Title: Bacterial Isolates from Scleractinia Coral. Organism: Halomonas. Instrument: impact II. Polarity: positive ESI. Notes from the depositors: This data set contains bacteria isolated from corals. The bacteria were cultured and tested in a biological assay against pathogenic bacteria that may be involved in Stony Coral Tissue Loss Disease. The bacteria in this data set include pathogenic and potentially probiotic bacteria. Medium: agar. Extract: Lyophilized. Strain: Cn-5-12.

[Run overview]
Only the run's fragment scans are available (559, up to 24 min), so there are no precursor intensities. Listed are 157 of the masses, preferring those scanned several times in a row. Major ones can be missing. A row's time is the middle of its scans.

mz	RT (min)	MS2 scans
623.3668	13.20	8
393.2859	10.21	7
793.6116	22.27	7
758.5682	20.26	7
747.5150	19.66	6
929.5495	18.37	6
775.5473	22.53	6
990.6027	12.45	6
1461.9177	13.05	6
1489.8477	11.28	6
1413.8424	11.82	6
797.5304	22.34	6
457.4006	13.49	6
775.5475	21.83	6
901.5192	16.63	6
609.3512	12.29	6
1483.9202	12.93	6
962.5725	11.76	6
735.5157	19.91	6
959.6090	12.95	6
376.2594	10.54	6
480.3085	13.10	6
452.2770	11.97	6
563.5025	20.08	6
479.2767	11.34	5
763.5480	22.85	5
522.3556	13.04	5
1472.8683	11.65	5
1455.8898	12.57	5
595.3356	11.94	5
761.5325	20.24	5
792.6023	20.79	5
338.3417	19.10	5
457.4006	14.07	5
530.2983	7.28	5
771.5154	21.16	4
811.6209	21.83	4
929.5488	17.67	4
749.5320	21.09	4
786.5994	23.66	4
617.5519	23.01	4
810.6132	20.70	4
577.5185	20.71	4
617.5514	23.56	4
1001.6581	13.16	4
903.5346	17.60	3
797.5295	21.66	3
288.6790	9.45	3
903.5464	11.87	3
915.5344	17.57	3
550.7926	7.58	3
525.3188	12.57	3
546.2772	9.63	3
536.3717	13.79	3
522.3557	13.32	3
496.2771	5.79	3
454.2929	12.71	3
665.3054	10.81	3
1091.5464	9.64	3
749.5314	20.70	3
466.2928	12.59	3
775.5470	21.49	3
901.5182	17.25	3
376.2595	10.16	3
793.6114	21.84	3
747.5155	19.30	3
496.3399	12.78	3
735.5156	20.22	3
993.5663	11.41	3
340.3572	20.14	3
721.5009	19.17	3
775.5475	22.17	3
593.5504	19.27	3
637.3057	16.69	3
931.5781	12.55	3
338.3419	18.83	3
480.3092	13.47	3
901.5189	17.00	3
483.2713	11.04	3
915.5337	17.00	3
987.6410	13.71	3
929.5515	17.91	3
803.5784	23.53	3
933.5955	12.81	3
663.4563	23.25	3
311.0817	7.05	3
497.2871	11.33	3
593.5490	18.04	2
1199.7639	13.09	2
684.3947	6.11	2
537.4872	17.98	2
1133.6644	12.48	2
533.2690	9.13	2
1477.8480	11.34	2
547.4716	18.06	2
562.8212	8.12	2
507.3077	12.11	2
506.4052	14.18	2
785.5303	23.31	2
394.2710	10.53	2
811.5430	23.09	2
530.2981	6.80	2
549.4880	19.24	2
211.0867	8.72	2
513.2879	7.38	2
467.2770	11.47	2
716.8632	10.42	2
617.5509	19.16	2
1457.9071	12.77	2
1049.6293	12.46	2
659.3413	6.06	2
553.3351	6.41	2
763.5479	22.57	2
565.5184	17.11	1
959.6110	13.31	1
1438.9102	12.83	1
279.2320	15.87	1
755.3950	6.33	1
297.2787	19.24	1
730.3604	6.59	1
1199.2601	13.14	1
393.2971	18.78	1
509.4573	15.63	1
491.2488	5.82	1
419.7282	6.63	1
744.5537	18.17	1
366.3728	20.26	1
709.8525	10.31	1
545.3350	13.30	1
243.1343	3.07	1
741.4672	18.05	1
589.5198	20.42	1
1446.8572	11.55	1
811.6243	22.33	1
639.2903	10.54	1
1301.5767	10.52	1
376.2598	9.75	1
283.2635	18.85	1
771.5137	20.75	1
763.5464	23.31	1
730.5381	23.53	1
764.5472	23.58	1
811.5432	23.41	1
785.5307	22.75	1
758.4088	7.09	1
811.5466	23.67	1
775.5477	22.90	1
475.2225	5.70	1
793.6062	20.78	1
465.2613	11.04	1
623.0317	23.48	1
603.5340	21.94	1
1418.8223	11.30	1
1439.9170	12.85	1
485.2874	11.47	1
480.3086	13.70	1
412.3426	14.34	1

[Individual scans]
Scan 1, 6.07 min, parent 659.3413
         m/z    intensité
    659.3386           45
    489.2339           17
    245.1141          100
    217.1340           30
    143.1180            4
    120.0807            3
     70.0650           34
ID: Likely CC(NC(=O)C(N)C(C)C)C(=O)N1CCCC1C(=O)NC(Cc1ccccc1)C(=O)N1CCCC1C(=O)NC(CCC(=O)O)C(=O)O or a close isomer (C32H46N6O9, [M+H]+). Class: Carboxylic acids and derivatives.
Peak assignments: 70.0650 C4H8N+; 217.1340 C13H17N2O+; 489.2339 C24H33N4O7+; 659.3386 C32H47N6O9+ precursor

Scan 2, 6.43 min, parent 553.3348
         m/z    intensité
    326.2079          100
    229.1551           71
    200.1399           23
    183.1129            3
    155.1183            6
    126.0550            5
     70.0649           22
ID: Tentatively CCC(C)C(NC(=O)C(N)CC(N)=O)C(=O)N1CCCC1C(=O)N1CCCC1C(=O)NC(CC(C)C)C(=O)O or a related isomer (C26H44N6O7, [M+H]+). Class: Polypeptides. A better scan would help confirm this.
Peak assignments: 70.0649 C4H8N+; 126.0550 C6H8NO2+; 155.1183 C8H15N2O+; 200.1399 C9H18N3O2+; 229.1551 C11H21N2O3+; 326.2079 C16H28N3O4+

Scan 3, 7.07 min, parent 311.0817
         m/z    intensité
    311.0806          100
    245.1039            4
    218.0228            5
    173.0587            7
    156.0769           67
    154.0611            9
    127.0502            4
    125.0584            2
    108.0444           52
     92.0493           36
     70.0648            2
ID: Level 2: Sulfadimethoxine | C12H14N4O4S | [M+H]+ | N(c1cc(OC)nc(OC)n1)S(=O)(=O)c1ccc(N)cc1. Belongs to Benzenoids / Benzene and substituted derivatives.
Peak assignments: 92.0493 C6H6N+ (*c1ccc(N)cc1); 108.0444 C6H6NO+; 127.0502 C5H7N2O2+; 154.0611 C6H8N3O2+ (*Nc1cc(OC)nc(OC)n1); 156.0769 C6H10N3O2+ (*Nc1cc(OC)nc(OC)n1); 218.0228 C6H8N3O4S+ (*S(=O)(=O)Nc1cc(OC)nc(OC)n1); 245.1039 C12H13N4O2+ loss of H2O2S; 311.0806 C12H15N4O4S+ precursor

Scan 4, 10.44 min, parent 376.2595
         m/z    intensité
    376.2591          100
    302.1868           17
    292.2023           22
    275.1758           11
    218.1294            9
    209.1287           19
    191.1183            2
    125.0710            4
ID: Tentatively CC(C)(C)C(=O)Nc1cc(NC(=O)C(C)(C)C)cc(NC(=O)C(C)(C)C)c1 (C21H33N3O3, [M+H]+). Class: Benzene and substituted derivatives.
Peak assignments: 125.0710 C6H9N2O+; 191.1183 C11H15N2O+; 209.1287 C11H17N2O2+; 218.1294 C12H16N3O+; 275.1758 C16H23N2O2+; 292.2023 C16H26N3O2+ loss of C5H8O; 302.1868 C17H24N3O2+ loss of C4H10O; 376.2591 C21H34N3O3+ precursor
Chance of each structure for C21H33N3O3 [M+H]+: CC(C)(C)C(=O)Nc1cc(NC(=O)C(C)(C)C)cc(NC(=O)C(C)(C)C)c1, p=0.69; other, p=0.31

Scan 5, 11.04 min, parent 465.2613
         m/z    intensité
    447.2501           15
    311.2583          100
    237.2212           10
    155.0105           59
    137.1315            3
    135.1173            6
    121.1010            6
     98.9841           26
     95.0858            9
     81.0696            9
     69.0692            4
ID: Tentatively the lipid LPG 16:1 (C22H43O9P, [M+H-H2O]+).
Peak assignments: 69.0692 C5H9+; 81.0696 C6H9+; 95.0858 C7H11+; 98.9841 H4O4P+; 121.1010 C9H13+; 135.1173 C10H15+; 155.0105 C3H8O5P+; 237.2212 C16H29O+; 311.2583 C19H35O3+; 447.2501 C22H40O7P+ loss of H2O

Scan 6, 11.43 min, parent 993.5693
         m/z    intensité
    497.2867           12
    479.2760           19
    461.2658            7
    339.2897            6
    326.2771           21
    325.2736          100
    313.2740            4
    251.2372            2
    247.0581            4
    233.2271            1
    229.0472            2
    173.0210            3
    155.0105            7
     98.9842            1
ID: Likely the lipid LPG 17:1 (C23H45O9P, [2M+H]+). Another ion of the same compound would help confirm this.
Peak assignments: 155.0105 C3H8O5P+; 313.2740 C19H37O3+; 325.2736 C20H37O3+; 339.2897 C21H39O3+; 461.2658 C23H42O7P+; 479.2760 C23H44O8P+; 497.2867 C23H46O9P+

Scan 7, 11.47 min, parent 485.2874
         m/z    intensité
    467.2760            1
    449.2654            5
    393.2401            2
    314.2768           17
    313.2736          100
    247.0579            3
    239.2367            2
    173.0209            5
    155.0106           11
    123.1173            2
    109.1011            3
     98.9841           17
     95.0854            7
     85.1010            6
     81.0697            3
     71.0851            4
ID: Tentative: LPG 16:0 (C22H45O9P, [M+H]+). Class: lysophosphatidylglycerol.
Peak assignments: 109.1011 C8H13+; 155.0106 C3H8O5P+; 173.0209 C3H10O6P+; 239.2367 C16H31O+; 247.0579 C6H16O8P+; 313.2736 C19H37O3+; 449.2654 C22H42O7P+ loss of 2 H2O

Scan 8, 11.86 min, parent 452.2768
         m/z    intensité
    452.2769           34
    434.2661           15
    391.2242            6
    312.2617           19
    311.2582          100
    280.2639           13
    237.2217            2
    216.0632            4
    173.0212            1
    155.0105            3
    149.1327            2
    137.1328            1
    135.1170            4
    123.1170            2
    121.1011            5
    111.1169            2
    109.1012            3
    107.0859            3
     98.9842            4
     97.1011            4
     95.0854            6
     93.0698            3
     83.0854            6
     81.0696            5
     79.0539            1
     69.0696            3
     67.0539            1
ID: lysophosphatidylethanolamine; LPE 16:1; C21H42NO7P; [M+H]+. Double-bond position and branching are not determined.
Peak assignments: 81.0696 C6H9+; 83.0854 C6H11+; 95.0854 C7H11+; 97.1011 C7H13+; 98.9842 H4O4P+; 121.1011 C9H13+; 135.1170 C10H15+; 216.0632 C5H15NO6P+; 280.2639 C18H34NO+; 311.2582 C19H35O3+; 391.2242 C19H36O6P+ loss of C2H7NO; 434.2661 C21H41NO6P+ loss of H2O; 452.2769 C21H43NO7P+ precursor

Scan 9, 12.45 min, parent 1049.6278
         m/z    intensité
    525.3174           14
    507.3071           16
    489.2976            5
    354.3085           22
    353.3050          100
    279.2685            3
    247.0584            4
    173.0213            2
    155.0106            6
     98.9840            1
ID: Tentatively the lipid LPG 19:1 (C25H49O9P, [2M+H]+). Another ion of the same compound would help confirm this.
Peak assignments: 155.0106 C3H8O5P+; 353.3050 C22H41O3+; 507.3071 C25H48O8P+

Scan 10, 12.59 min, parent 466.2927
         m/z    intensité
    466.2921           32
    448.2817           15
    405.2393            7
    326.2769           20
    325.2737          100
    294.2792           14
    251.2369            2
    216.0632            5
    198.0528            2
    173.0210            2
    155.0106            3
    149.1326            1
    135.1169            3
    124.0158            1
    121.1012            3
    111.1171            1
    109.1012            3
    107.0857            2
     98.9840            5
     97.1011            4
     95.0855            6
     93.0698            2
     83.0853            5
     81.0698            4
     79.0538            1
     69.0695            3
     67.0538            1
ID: [M+H]+ of LPE 17:1, C22H44NO7P (rule-based lipid annotation).
Peak assignments: 81.0698 C6H9+; 83.0853 C6H11+; 95.0855 C7H11+; 97.1011 C7H13+; 98.9840 H4O4P+; 216.0632 C5H15NO6P+; 294.2792 C19H36NO+; 325.2737 C20H37O3+; 405.2393 C20H38O6P+ loss of C2H7NO; 448.2817 C22H43NO6P+ loss of H2O; 466.2921 C22H45NO7P+ precursor

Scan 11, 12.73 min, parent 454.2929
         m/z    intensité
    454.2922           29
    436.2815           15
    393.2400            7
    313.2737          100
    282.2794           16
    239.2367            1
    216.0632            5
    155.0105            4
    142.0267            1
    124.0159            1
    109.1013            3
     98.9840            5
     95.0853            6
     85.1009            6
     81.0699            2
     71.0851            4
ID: [M+H]+ of LPE 16:0, C21H44NO7P (rule-based lipid annotation).
Peak assignments: 85.1009 C6H13+; 95.0853 C7H11+; 98.9840 H4O4P+; 216.0632 C5H15NO6P+; 282.2794 C18H36NO+; 313.2737 C19H37O3+; 393.2400 C19H38O6P+ loss of C2H7NO; 436.2815 C21H43NO6P+ loss of H2O; 454.2922 C21H45NO7P+ precursor

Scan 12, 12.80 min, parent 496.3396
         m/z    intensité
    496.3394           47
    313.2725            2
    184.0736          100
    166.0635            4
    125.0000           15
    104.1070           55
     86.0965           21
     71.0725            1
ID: Lipid: LPC 16:0 (C24H50NO7P, [M+H]+).
Peak assignments: 86.0965 C5H12N+; 104.1070 C5H14NO+; 125.0000 C2H6O4P+; 184.0736 C5H15NO4P+; 496.3394 C24H51NO7P+ precursor

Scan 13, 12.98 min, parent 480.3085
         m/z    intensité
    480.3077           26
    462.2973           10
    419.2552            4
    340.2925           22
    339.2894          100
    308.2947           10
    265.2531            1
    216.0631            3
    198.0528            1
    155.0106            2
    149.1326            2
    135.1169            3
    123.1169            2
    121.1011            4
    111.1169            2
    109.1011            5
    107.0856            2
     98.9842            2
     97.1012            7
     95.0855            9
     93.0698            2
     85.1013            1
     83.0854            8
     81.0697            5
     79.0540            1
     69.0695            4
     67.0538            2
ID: LPE 18:1, C23H46NO7P, [M+H]+; lysophosphatidylethanolamine by its class-specific fragments. Double-bond position and branching are not determined.
Peak assignments: 69.0695 C5H9+; 81.0697 C6H9+; 83.0854 C6H11+; 95.0855 C7H11+; 97.1012 C7H13+; 109.1011 C8H13+; 308.2947 C20H38NO+; 339.2894 C21H39O3+; 462.2973 C23H45NO6P+ loss of H2O; 480.3077 C23H47NO7P+ precursor

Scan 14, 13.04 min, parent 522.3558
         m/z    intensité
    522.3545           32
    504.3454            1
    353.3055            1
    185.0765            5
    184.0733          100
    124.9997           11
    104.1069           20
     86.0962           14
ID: LPC 18:1, C26H52NO7P, [M+H]+; lysophosphatidylcholine by its class-specific fragments.
Peak assignments: 86.0962 C5H12N+; 104.1069 C5H14NO+; 124.9997 C2H6O4P+; 184.0733 C5H15NO4P+; 522.3545 C26H53NO7P+ precursor

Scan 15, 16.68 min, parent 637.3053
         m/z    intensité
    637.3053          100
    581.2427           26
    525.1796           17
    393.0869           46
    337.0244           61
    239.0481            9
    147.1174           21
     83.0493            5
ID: Tentatively CC(C)(C)c1ccc(OP2(=O)OCC3(CO2)COP(=O)(Oc2ccc(C(C)(C)C)cc2C(C)(C)C)OC3)c(C(C)(C)C)c1 (C33H50O8P2, [M+H]+).
Peak assignments: 83.0493 C5H7O+; 147.1174 C11H15+; 393.0869 C15H23O8P2+; 525.1796 C25H35O8P2+; 581.2427 C29H43O8P2+ loss of C4H8; 637.3053 C33H51O8P2+ precursor
Chance of each structure for C33H50O8P2 [M+H]+: CC(C)(C)c1ccc(OP2(=O)OCC3(CO2)COP(=O)(Oc2ccc(C(C)(C)C)cc2C(C)(C)C)OC3)c(C(C)(C)C)c1, p=0.64; other, p=0.36

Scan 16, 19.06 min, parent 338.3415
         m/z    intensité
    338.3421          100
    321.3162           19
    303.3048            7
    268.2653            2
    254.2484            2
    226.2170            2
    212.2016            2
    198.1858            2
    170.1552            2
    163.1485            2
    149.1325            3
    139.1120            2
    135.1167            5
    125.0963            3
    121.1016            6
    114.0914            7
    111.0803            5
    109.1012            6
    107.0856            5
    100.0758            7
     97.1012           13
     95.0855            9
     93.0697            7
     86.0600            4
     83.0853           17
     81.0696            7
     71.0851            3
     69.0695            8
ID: Level 3: C22H43NO | [M+H]+ | FA 22:1 amide or isomer. Class: fatty acid amide.
Peak assignments: 69.0695 C5H9+; 71.0851 C5H11+; 81.0696 C6H9+; 83.0853 C6H11+; 86.0600 C4H8NO+; 93.0697 C7H9+; 95.0855 C7H11+; 97.1012 C7H13+; 100.0758 C5H10NO+; 107.0856 C8H11+; 109.1012 C8H13+; 111.0803 C7H11O+; 114.0914 C6H12NO+; 121.1016 C9H13+; 125.0963 C8H13O+; 135.1167 C10H15+; 139.1120 C9H15O+; 149.1325 C11H17+; 163.1485 C12H19+; 198.1858 C12H24NO+; 212.2016 C13H26NO+; 226.2170 C14H28NO+; 254.2484 C16H32NO+ loss of C6H12; 303.3048 C22H39+ loss of H2O + NH3; 321.3162 C22H41O+ loss of NH3; 338.3421 C22H44NO+ precursor

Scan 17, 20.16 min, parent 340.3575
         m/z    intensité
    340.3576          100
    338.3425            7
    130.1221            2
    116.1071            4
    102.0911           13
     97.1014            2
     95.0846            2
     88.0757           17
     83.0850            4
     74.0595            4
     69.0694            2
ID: Tentatively Docosanamide, CCCCCCCCCCCCCCCCCCCCCC(N)=O or a related isomer (C22H45NO, [M+H]+). Class: Fatty Acyls.
Peak assignments: 69.0694 C5H9+; 74.0595 C3H8NO+; 83.0850 C6H11+; 88.0757 C4H10NO+; 95.0846 C7H11+; 97.1014 C7H13+; 102.0911 C5H12NO+; 116.1071 C6H14NO+; 130.1221 C7H16NO+; 340.3576 C22H46NO+ precursor

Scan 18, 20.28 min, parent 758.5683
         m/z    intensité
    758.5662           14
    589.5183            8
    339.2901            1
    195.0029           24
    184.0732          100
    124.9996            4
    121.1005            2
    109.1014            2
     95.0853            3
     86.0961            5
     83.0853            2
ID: PC 34:2, C42H80NO8P, [M+H]+; phosphatidylcholine by its class-specific fragments.
Peak assignments: 86.0961 C5H12N+; 184.0732 C5H15NO4P+; 589.5183 C38H69O4+; 758.5662 C42H81NO8P+ precursor

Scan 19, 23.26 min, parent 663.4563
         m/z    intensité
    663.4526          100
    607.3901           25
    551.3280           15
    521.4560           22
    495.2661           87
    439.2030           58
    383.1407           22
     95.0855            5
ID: Level 3: C42H63O4P | [M+H]+ | Tris(2,4-di-tert-butylphenyl)phosphate or isomer | CC(C)(C)c1ccc(OP(=O)(Oc2ccc(C(C)(C)C)cc2C(C)(C)C)Oc2ccc(C(C)(C)C)cc2C(C)(C)C)c(C(C)(C)C)c1. Belongs to Organic acids and derivatives > Organic phosphoric acids and derivatives.
Peak assignments: 383.1407 C22H24O4P+; 439.2030 C26H32O4P+; 495.2661 C30H40O4P+; 551.3280 C34H48O4P+; 607.3901 C38H56O4P+ loss of C4H8; 663.4526 C42H64O4P+ precursor

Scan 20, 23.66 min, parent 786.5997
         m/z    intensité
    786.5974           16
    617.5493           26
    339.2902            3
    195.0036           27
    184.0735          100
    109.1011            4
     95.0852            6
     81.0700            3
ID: Level 3: PC 36:2 | C44H84NO8P | [M+H]+.
Peak assignments: 95.0852 C7H11+; 109.1011 C8H13+; 184.0735 C5H15NO4P+; 617.5493 C40H73O4+; 786.5974 C44H85NO8P+ precursor

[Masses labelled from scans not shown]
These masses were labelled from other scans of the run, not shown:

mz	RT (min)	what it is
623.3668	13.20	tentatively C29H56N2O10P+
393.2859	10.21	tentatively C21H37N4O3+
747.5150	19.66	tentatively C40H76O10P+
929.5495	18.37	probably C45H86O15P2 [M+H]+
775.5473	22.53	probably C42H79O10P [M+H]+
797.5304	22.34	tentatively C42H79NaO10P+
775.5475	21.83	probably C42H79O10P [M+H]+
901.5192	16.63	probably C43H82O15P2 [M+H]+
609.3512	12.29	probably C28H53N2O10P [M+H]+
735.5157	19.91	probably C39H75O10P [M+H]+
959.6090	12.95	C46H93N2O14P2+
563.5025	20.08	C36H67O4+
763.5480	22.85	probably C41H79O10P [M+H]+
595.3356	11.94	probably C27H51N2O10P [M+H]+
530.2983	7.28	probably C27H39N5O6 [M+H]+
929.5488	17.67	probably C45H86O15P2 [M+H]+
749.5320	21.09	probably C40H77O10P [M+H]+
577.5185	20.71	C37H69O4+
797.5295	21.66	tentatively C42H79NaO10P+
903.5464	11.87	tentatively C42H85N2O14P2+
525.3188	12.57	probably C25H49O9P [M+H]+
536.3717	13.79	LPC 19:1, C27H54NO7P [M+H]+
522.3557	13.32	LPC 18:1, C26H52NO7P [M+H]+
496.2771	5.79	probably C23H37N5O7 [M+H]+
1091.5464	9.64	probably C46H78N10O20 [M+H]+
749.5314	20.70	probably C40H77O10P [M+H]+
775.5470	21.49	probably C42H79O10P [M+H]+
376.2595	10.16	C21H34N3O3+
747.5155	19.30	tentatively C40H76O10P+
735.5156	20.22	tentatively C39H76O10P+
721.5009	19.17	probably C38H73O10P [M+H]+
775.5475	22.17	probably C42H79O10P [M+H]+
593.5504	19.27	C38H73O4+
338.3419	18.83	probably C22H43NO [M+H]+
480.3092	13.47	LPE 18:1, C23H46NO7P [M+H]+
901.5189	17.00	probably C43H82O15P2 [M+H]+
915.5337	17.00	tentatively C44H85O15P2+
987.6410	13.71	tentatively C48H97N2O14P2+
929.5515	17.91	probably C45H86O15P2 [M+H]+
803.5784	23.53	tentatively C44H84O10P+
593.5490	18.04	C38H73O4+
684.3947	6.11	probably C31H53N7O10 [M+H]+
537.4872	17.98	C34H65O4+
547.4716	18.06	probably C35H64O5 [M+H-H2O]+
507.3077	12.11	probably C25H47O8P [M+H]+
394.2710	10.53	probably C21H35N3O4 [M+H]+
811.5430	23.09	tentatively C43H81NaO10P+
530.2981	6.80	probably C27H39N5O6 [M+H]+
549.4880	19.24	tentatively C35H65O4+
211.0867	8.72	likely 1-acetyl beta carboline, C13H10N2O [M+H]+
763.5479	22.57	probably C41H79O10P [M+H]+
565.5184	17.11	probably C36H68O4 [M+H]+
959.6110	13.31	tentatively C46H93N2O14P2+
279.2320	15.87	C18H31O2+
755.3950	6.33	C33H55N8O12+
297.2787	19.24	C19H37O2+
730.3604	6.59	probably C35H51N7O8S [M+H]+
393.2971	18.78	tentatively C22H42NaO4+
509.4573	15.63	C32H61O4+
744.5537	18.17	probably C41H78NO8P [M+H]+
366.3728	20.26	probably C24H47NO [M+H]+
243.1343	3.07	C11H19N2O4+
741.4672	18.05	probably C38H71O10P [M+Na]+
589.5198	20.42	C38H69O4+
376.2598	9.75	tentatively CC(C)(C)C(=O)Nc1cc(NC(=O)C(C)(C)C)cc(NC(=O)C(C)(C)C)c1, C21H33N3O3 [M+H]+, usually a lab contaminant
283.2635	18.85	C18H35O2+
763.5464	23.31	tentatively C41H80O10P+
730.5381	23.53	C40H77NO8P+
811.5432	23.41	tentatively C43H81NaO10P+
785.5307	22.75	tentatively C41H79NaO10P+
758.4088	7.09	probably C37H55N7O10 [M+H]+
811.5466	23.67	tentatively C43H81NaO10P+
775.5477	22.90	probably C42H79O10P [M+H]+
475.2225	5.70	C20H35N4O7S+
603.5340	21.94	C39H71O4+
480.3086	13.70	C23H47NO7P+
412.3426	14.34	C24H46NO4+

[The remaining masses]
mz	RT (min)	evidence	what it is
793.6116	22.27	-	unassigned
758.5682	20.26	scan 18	PC 34:2, C42H80NO8P [M+H]+
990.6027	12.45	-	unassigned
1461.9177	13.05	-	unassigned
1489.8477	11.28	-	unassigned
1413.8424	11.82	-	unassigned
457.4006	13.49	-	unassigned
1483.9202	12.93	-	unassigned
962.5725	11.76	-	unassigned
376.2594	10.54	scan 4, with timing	tentatively CC(C)(C)C(=O)Nc1cc(NC(=O)C(C)(C)C)cc(NC(=O)C(C)(C)C)c1, C21H33N3O3 [M+H]+, usually a lab contaminant, though it may just be [M+H-H2O]+ of the molecule that gives 394.2710 (C21H35N3O4)
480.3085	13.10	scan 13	LPE 18:1, C23H46NO7P [M+H]+
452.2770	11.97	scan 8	LPE 16:1, C21H42NO7P [M+H]+
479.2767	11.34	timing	probably [M+H-H2O]+ of the molecule that gives 993.5663 (likely LPG 17:1)
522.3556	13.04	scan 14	LPC 18:1, C26H52NO7P [M+H]+
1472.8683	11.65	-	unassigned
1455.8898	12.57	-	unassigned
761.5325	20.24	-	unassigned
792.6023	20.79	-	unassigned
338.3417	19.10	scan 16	tentatively FA 22:1 amide or an isomer, C22H43NO [M+H]+, usually a lab contaminant
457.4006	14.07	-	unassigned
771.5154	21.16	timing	probably [M+Na]+ of the molecule that gives 749.5320 (C40H77O10P)
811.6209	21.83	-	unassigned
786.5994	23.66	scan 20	PC 36:2, C44H84NO8P [M+H]+
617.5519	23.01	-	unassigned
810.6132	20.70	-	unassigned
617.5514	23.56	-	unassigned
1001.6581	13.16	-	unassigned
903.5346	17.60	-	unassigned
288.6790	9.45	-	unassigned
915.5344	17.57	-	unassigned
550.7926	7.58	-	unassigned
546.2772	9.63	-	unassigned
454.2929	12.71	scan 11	LPE 16:0, C21H44NO7P [M+H]+
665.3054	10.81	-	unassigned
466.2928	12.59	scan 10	LPE 17:1, C22H44NO7P [M+H]+
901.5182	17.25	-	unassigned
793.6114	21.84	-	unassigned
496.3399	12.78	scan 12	LPC 16:0, C24H50NO7P [M+H]+
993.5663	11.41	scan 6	likely LPG 17:1, C23H45O9P [2M+H]+
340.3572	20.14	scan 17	tentatively Docosanamide or an isomer, C22H45NO [M+H]+, usually a lab contaminant
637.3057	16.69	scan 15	tentatively CC(C)(C)c1ccc(OP2(=O)OCC3(CO2)COP(=O)(Oc2ccc(C(C)(C)C)cc2C(C)(C)C)OC3)c(C(C)(C)C)c1, C33H50O8P2 [M+H]+, usually a lab contaminant
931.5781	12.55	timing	probably [2M+H]+ of the molecule that gives 466.2928 (LPE 17:1)
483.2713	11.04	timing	probably [M+H]+ of the molecule that gives 465.2613 (tentatively LPG 16:1)
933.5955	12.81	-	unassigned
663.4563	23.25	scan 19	tentatively Tris(2,4-di-tert-butylphenyl)phosphate or an isomer, C42H63O4P [M+H]+, usually a lab contaminant
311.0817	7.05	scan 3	putatively Sulfadimethoxine, C12H14N4O4S [M+H]+, often an added standard
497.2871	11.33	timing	probably [M+H]+ of the molecule that gives 993.5663 (likely LPG 17:1)
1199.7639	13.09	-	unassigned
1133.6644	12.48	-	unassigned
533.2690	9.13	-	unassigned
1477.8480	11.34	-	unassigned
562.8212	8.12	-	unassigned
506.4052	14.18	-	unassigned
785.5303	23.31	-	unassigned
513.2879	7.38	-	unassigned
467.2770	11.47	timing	probably [M+H-H2O]+ of the molecule that gives 485.2874 (tentatively LPG 16:0 or an isomer)
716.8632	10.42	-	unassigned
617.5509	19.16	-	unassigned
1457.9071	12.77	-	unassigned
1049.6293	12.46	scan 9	tentatively LPG 19:1, C25H49O9P [2M+H]+
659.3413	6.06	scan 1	likely CC(NC(=O)C(N)C(C)C)C(=O)N1CCCC1C(=O)NC(Cc1ccccc1)C(=O)N1CCCC1C(=O)NC(CCC(=O)O)C(=O)O or an isomer, C32H46N6O9 [M+H]+
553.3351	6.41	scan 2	tentatively CCC(C)C(NC(=O)C(N)CC(N)=O)C(=O)N1CCCC1C(=O)N1CCCC1C(=O)NC(CC(C)C)C(=O)O or an isomer, C26H44N6O7 [M+H]+
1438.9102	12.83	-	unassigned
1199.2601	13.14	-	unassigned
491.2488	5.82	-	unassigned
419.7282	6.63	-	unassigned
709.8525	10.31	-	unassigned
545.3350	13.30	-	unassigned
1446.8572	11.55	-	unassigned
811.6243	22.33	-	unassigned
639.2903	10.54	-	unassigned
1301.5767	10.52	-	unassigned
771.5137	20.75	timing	probably [M+Na]+ of the molecule that gives 749.5314 (C40H77O10P)
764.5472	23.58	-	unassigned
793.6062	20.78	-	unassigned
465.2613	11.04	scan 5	tentatively LPG 16:1, C22H43O9P [M+H-H2O]+
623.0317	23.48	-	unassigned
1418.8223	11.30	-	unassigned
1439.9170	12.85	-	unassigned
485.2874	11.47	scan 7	tentatively LPG 16:0 or an isomer, C22H45O9P [M+H]+

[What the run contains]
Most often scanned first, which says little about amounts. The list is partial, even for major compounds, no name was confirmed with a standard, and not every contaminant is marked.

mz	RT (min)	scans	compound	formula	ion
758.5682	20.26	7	PC 34:2	C42H80NO8P	[M+H]+
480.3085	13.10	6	LPE 18:1	C23H46NO7P	[M+H]+
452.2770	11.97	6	LPE 16:1	C21H42NO7P	[M+H]+
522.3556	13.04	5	LPC 18:1	C26H52NO7P	[M+H]+
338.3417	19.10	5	tentatively FA 22:1 amide or an isomer, usually a lab contaminant	C22H43NO	[M+H]+
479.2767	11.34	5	likely LPG 17:1	C23H45O9P	probably [M+H-H2O]+
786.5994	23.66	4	PC 36:2	C44H84NO8P	[M+H]+
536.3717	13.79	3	LPC 19:1	C27H54NO7P	[M+H]+
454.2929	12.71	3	LPE 16:0	C21H44NO7P	[M+H]+
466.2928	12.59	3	LPE 17:1	C22H44NO7P	[M+H]+
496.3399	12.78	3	LPC 16:0	C24H50NO7P	[M+H]+
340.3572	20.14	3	tentatively Docosanamide or an isomer, usually a lab contaminant	C22H45NO	[M+H]+
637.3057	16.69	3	tentatively CC(C)(C)c1ccc(OP2(=O)OCC3(CO2)COP(=O)(Oc2ccc(C(C)(C)C)cc2C(C)(C)C)OC3)c(C(C)(C)C)c1, usually a lab contaminant	C33H50O8P2	[M+H]+
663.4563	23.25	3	tentatively Tris(2,4-di-tert-butylphenyl)phosphate or an isomer, usually a lab contaminant	C42H63O4P	[M+H]+
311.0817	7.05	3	putatively Sulfadimethoxine, often an added standard	C12H14N4O4S	[M+H]+
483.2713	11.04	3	tentatively LPG 16:1	C22H43O9P	probably [M+H]+
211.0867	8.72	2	likely 1-acetyl beta carboline	C13H10N2O	[M+H]+
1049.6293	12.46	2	tentatively LPG 19:1	C25H49O9P	[2M+H]+
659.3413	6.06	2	likely CC(NC(=O)C(N)C(C)C)C(=O)N1CCCC1C(=O)NC(Cc1ccccc1)C(=O)N1CCCC1C(=O)NC(CCC(=O)O)C(=O)O or an isomer	C32H46N6O9	[M+H]+
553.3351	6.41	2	tentatively CCC(C)C(NC(=O)C(N)CC(N)=O)C(=O)N1CCCC1C(=O)N1CCCC1C(=O)NC(CC(C)C)C(=O)O or an isomer	C26H44N6O7	[M+H]+
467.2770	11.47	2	tentatively LPG 16:0 or an isomer	C22H45O9P	probably [M+H-H2O]+